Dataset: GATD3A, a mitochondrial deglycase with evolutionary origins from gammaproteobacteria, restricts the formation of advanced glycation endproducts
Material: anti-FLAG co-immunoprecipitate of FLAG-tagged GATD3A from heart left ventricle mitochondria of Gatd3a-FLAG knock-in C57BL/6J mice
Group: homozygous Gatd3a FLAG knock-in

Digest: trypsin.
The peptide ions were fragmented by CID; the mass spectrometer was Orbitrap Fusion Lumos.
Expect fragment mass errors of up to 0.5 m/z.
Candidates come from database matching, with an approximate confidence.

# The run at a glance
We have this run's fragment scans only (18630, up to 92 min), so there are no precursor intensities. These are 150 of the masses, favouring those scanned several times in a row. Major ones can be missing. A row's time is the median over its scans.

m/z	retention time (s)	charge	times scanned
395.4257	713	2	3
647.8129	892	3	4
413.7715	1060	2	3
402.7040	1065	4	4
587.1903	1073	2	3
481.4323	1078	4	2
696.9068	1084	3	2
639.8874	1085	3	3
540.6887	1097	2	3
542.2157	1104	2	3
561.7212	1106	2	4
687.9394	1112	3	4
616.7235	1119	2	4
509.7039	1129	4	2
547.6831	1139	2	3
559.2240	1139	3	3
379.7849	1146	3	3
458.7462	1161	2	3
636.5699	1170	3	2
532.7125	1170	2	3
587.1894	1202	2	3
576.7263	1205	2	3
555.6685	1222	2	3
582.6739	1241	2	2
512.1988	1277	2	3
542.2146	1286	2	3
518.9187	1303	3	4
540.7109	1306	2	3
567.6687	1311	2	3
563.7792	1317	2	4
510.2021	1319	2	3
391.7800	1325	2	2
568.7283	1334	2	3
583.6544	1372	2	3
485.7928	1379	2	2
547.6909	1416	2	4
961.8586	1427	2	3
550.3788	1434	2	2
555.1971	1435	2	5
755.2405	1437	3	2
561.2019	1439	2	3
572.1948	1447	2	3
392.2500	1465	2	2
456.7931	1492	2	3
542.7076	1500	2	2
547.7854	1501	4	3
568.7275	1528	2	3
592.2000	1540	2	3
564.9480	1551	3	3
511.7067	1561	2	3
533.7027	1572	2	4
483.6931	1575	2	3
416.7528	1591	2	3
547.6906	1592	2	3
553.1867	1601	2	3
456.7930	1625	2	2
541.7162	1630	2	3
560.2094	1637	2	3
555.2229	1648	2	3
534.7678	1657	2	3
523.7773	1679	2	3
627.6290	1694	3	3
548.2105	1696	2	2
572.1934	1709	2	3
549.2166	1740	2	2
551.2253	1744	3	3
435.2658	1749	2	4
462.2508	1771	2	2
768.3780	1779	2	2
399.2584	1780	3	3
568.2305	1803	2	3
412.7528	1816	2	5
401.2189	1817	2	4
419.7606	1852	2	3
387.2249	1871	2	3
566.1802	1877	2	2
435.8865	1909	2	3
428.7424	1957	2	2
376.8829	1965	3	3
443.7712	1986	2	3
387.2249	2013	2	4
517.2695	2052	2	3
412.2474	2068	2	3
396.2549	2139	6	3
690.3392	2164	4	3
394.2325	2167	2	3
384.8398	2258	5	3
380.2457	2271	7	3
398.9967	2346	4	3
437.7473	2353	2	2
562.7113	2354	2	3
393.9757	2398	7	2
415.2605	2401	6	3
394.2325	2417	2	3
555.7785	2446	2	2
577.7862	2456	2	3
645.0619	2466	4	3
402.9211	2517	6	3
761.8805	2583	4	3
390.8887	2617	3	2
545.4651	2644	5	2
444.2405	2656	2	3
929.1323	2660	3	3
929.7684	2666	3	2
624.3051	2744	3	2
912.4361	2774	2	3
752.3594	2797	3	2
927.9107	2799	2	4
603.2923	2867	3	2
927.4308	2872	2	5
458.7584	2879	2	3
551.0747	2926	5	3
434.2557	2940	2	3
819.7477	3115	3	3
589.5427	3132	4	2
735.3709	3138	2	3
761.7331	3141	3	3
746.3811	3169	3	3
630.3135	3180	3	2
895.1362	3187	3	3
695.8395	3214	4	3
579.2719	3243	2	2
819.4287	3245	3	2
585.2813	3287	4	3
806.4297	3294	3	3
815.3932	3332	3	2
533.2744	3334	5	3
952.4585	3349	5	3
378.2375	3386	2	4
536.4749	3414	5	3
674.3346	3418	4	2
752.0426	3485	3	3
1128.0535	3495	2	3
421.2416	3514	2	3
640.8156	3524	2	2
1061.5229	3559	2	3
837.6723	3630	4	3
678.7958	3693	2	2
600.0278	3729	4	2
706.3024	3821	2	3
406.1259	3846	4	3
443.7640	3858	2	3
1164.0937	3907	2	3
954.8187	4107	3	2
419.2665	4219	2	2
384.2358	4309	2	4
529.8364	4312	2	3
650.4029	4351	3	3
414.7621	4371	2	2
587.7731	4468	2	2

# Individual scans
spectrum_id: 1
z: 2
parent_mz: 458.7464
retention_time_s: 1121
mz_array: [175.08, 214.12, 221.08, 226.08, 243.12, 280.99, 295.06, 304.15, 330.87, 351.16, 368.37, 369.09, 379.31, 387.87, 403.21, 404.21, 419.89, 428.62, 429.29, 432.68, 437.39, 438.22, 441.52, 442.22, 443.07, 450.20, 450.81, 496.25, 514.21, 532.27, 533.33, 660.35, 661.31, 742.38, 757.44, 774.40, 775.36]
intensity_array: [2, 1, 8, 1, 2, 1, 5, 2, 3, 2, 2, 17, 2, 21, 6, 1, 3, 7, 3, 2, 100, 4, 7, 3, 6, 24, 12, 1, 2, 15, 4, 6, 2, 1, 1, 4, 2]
Assignments: y1 = 175.08; y2 = 304.15; y5 2+ = 330.87; y6 2+ = 387.87; y3 = 403.21; y3 13C = 404.21; b4-H2O = 496.25; y4 = 532.27; y4 13C = 533.33; y5 = 660.35; y5 13C = 661.31; b6 = 742.38; y6 = 774.40; y6 13C = 775.36
Leading candidate: [+43.0058]-VNKEVER, fairly high
From: Glutamine amidotransferase-like class 1 domain-containing protein 3, mitochondrial (Gatd3, Q9D172)

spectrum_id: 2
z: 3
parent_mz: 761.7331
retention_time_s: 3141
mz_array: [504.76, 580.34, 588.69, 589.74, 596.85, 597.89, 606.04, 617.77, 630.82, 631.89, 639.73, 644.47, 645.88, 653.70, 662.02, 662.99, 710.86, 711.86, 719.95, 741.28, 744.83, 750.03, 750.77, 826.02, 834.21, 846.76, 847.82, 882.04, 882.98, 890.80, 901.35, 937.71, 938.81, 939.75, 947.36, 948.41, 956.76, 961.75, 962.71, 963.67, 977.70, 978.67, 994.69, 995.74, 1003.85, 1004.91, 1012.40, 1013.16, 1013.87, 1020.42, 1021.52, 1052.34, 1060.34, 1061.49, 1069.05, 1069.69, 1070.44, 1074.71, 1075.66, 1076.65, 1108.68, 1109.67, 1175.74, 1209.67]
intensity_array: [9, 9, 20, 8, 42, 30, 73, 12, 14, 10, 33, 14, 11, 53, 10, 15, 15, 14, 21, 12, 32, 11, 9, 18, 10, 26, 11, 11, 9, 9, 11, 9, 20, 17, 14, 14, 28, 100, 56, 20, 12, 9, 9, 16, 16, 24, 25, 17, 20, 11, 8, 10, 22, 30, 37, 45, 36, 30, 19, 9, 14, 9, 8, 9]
Assignments: y10 2+ = 588.69; y5 = 617.77; b12 2+ = 662.02; b15 2+ = 834.21; y7 = 846.76; y7 13C = 847.82; b16 2+ = 890.80; b8 = 937.71; y8 = 961.75; y8 13C = 962.71; b9-NH3 = 977.70; b9 = 994.69; b19 2+ = 1069.05; y9 = 1074.71; y9 13C = 1075.66; b10 = 1108.68; b10 13C = 1109.67; y10 = 1175.74; b11 = 1209.67
Leading candidate: IITHPNFNGNTLDNDIMLIK, high
From: Trypsin (P00761, Sus scrofa), a common contaminant

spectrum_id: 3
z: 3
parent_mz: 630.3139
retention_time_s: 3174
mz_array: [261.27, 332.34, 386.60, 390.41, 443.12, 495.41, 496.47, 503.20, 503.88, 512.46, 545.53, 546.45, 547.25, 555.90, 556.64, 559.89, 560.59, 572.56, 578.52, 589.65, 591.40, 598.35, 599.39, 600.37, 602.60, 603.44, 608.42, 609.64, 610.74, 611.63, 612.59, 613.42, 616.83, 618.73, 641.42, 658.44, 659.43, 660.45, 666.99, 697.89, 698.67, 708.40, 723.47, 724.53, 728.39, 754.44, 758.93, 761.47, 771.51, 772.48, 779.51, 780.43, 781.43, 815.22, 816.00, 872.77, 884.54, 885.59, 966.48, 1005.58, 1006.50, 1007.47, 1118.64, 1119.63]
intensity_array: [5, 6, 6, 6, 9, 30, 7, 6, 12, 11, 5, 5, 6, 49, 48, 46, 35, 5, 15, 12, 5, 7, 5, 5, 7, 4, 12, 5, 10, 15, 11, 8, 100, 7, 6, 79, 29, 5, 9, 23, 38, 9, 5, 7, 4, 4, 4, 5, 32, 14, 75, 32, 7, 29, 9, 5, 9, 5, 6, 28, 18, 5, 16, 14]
Assignments: y2 = 261.27; y3 = 332.34; b6 2+ = 390.41; y7 2+ = 443.12; y4 = 495.41; y4 13C = 496.47; y9 2+ = 555.90; b9 2+ = 559.89; y10 2+ = 591.40; y5-NH3 = 641.42; y5 = 658.44; y5 13C = 659.43; b11 2+ = 697.89; b5 = 708.40; y6-NH3 = 754.44; b6-H2O = 761.47; y6 = 771.51; y6 13C = 772.48; b12 2+ or b6 = 779.51; b13 2+ = 815.22; y7 = 884.54; y7 13C = 885.59; b8 = 1005.58; b8 13C = 1006.50; b9 = 1118.64; b9 13C = 1119.63
Leading candidate: HPYFYAPELLYYANK, high
From: Albumin (ALB, P02769, Bos taurus), a common contaminant

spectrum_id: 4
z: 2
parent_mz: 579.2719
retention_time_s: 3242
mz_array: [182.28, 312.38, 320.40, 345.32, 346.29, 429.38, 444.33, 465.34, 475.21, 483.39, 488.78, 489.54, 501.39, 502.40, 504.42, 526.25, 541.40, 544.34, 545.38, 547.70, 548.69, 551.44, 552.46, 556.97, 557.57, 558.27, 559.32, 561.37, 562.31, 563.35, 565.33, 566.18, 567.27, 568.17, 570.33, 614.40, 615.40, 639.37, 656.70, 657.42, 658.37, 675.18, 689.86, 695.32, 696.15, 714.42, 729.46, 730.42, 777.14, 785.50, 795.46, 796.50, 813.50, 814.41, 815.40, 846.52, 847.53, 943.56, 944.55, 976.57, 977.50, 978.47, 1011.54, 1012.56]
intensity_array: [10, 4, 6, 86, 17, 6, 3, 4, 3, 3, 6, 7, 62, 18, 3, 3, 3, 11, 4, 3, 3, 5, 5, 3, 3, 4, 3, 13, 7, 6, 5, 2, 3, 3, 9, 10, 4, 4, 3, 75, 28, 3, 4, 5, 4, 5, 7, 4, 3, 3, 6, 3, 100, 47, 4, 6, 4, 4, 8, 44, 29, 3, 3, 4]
Assignments: y1 = 182.28; y2 = 345.32; b4 = 429.38; y3 = 444.33; y4-H2O = 483.39; y4 = 501.39; y4 13C = 502.40; b5-H2O = 526.25; b5 = 544.34; b5 13C = 545.38; p-H2O 2+ = 570.33; y5 = 614.40; y5 13C = 615.40; b6-H2O = 639.37; b6 = 657.42; b6 13C = 658.37; b7 = 714.42; y6 = 729.46; y6 13C = 730.42; a8 = 785.50; b8-H2O = 795.46; b8-H2O 13C = 796.50; b8 = 813.50; b8 13C = 814.41; b9 = 976.57; b9 13C = 977.50
Leading candidate: VEAEDLGVYY, high
From: IgE L chain kappa (A0A0D5ZY64)

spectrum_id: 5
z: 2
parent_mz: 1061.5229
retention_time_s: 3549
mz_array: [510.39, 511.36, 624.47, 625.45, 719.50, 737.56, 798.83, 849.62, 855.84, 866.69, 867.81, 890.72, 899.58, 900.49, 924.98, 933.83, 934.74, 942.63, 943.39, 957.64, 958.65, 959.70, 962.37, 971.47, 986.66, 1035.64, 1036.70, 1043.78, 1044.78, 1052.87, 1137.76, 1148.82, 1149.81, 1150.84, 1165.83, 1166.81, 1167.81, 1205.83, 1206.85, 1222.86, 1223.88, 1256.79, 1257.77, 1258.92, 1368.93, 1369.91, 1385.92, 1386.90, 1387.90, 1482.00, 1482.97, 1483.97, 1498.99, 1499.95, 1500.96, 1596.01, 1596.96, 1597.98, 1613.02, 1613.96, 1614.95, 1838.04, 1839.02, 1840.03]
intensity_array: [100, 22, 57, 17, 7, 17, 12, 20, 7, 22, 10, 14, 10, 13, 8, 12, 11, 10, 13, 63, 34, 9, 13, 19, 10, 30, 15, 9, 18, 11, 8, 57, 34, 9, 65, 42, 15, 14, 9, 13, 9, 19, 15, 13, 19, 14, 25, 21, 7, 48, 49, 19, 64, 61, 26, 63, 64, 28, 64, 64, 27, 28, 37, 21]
Assignments: y5 = 510.39; y5 13C = 511.36; y6 or b6 = 624.47; y7 or b7 = 737.56; b8-NH3 = 849.62; b15 2+ = 855.84; b8 = 866.69; b8 13C = 867.81; y8 = 900.49; b17 2+ = 942.63; y9 = 957.64; y9 13C = 958.65; b9-NH3 = 1035.64; b9-NH3 13C = 1036.70; a10 = 1137.76; b10-NH3 = 1148.82; b10-NH3 13C = 1149.81; b10 = 1165.83; b10 13C = 1166.81; b11-NH3 = 1205.83; b11-NH3 13C = 1206.85; b11 = 1222.86; b11 13C = 1223.88; y11 = 1256.79; y11 13C = 1257.77; b12 or y12 = 1385.92; b13-NH3 = 1482.00; b13-NH3 13C = 1482.97; y13 or b13 = 1498.99; b14-NH3 = 1596.01; b14-NH3 13C = 1596.96; b14 = 1613.02; b14 13C = 1613.96; y17 = 1838.04; y17 13C = 1839.02
Leading candidate: QRPGQGLEWIGYINPSSGY, high
From: Anti-dectin-1 15E2 heavy chain (A0A097PUH2)

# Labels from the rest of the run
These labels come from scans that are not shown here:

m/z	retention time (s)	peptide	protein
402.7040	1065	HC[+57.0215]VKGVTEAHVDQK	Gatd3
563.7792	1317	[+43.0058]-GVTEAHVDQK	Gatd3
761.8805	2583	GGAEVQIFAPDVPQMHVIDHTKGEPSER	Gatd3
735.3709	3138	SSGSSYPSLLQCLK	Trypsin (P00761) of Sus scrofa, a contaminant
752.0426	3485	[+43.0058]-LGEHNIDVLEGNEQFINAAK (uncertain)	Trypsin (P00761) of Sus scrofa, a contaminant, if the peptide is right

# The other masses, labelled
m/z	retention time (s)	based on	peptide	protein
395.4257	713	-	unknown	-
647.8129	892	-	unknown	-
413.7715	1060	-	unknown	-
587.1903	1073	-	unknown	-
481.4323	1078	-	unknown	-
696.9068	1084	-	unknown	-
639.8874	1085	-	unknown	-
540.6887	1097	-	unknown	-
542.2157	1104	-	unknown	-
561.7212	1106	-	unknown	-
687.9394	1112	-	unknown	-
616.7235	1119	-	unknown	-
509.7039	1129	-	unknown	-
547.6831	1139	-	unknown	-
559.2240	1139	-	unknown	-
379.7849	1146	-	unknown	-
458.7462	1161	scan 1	[+43.0058]-VNKEVER	Gatd3
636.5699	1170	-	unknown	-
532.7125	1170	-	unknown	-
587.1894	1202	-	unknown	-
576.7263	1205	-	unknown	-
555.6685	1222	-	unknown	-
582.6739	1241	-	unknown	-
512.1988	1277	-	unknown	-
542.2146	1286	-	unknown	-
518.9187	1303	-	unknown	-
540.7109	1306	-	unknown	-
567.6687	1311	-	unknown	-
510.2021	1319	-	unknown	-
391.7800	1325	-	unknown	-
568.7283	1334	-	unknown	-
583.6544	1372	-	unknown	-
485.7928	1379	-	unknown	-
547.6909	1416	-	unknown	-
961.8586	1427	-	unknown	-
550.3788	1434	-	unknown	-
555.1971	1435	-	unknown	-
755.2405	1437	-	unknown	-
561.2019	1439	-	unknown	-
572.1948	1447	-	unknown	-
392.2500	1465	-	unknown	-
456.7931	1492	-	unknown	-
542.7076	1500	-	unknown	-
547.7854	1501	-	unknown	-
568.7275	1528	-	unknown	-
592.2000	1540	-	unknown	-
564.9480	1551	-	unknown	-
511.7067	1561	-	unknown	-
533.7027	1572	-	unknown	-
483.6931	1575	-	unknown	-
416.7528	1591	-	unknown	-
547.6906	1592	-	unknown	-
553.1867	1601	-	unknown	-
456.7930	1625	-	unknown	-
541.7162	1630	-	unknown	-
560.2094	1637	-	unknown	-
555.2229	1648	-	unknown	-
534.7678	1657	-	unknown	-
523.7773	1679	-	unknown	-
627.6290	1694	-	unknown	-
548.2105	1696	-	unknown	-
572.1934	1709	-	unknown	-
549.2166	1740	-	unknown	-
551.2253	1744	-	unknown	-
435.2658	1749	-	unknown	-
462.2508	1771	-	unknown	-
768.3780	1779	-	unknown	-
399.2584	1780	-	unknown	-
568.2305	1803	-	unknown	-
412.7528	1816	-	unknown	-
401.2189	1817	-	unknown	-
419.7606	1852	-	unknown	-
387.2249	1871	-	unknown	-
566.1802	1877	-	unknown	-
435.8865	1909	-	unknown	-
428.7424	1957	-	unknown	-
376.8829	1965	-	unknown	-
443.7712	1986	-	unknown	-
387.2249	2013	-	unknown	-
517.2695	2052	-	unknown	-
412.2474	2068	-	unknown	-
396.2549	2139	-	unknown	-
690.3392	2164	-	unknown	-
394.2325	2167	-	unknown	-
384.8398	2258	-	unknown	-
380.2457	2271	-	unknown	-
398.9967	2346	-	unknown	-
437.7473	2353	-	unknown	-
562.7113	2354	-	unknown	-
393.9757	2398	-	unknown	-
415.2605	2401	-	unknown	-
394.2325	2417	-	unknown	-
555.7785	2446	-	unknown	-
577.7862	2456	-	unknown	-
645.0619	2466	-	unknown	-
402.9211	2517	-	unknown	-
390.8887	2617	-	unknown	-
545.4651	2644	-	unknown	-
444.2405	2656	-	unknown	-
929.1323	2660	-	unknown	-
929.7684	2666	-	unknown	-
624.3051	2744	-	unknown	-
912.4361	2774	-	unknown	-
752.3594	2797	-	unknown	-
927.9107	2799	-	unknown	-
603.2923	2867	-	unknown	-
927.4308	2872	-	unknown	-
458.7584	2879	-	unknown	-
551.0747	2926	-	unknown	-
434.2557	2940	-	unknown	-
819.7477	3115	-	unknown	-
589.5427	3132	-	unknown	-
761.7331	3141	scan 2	IITHPNFNGNTLDNDIMLIK	Trypsin (P00761) of Sus scrofa, a contaminant
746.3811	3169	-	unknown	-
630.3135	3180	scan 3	HPYFYAPELLYYANK	ALB of Bos taurus, a contaminant
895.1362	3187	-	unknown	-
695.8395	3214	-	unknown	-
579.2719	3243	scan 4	VEAEDLGVYY	IgE L chain kappa (A0A0D5ZY64)
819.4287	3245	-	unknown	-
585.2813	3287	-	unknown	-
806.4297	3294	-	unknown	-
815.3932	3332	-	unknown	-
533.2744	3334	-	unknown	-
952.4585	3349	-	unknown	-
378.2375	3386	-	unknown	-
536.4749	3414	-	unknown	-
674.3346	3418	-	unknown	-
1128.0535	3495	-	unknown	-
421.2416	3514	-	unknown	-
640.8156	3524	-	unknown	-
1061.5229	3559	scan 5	QRPGQGLEWIGYINPSSGY	Anti-dectin-1 15E2 heavy chain (A0A097PUH2)
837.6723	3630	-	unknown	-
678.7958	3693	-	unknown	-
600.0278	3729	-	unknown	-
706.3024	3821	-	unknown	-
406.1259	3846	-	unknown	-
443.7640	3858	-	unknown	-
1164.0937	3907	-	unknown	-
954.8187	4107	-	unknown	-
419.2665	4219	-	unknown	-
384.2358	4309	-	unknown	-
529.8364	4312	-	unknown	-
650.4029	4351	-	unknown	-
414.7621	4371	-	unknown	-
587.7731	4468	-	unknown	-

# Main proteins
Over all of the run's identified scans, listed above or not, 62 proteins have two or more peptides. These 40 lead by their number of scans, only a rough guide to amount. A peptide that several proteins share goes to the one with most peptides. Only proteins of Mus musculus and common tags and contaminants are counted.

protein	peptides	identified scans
Trypsin (P00761, Sus scrofa), a common contaminant	31	152
Glutamine amidotransferase-like class 1 domain-containing protein 3, mitochondrial (Gatd3, Q9D172)	59	138
Albumin (ALB, P02769, Bos taurus), a common contaminant	41	88
Ig gamma-1 chain C region, membrane-bound form (Ighg1, P01869)	22	47
Leucine-rich PPR motif-containing protein, mitochondrial (Lrpprc, Q6PB66)	31	37
Stress-70 protein, mitochondrial (Hspa9, P38647)	24	34
IgE L chain kappa (A0A0D5ZY64)	19	33
Keratin, type II cytoskeletal 1 (KRT1, P04264, Homo sapiens), a common contaminant	23	26
ATP synthase F(1) complex catalytic subunit beta, mitochondrial (Atp5f1b, P56480)	18	25
Beta-globin (Hbb-bs, A8DUK4)	14	24
Cytochrome c, somatic (Cycs, P62897)	13	23
Mitochondrial 10-formyltetrahydrofolate dehydrogenase (Aldh1l2, Q8K009)	19	21
Alpha globin 1 (Hba-a1, Q91VB8)	11	20
Endoplasmic reticulum chaperone BiP (Hspa5, P20029)	17	17
Elongation factor Tu, mitochondrial (Tufm, Q8BFR5)	13	17
Keratin, type I cytoskeletal 10 (KRT10, P13645, Homo sapiens), a common contaminant	13	14
ATP synthase F(1) complex subunit alpha, mitochondrial (Atp5f1a, Q03265)	11	14
Protein arginine N-methyltransferase 5 (Prmt5, Q8CIG8)	12	13
Histidine rich calcium binding protein (Hrc, G5E8J6)	6	13
Malate dehydrogenase, mitochondrial (Mdh2, P08249)	10	11
ADP/ATP translocase 1 (Slc25a4, P48962)	9	11
Myomesin 2 (Myom2, Q14BI5)	10	10
Methylosome protein WDR77 (Wdr77, Q99J09)	8	10
Trifunctional enzyme subunit alpha, mitochondrial (Hadha, Q8BMS1)	9	9
Long-chain specific acyl-CoA dehydrogenase, mitochondrial (Acadl, P51174)	7	9
Elongation factor 1-alpha 2 (Eef1a2, P62631)	7	7
Transitional endoplasmic reticulum ATPase (Vcp, Q01853)	7	7
Filamin-A (Flna, Q8BTM8)	6	6
Aconitate hydratase, mitochondrial (Aco2, Q99KI0)	6	6
Keratin, type I cytoskeletal 9 (KRT9, P35527, Homo sapiens), a common contaminant	6	6
Keratin, type II cytoskeletal 2 epidermal (KRT2, P35908, Homo sapiens), a common contaminant	6	6
Peptidyl-prolyl cis-trans isomerase B (Ppib, P24369)	4	6
Trifunctional enzyme subunit beta, mitochondrial (Hadhb, Q99JY0)	5	5
60 kDa heat shock protein, mitochondrial (Hspd1, P63038)	4	4
Heat shock cognate 71 kDa protein (Hspa8, P63017)	4	4
Peptidyl-prolyl cis-trans isomerase FKBP3 (Fkbp3, Q62446)	4	4
Keratin, type II cytoskeletal 6A (KRT6A, P02538, Homo sapiens), a common contaminant	4	4
Keratin, type I cytoskeletal 14 (KRT14, P02533, Homo sapiens), a common contaminant	3	4
Anti-dectin-1 15E2 heavy chain (A0A097PUH2)	2	4
ATP synthase peripheral stalk subunit OSCP, mitochondrial (Atp5po, Q9DB20)	3	3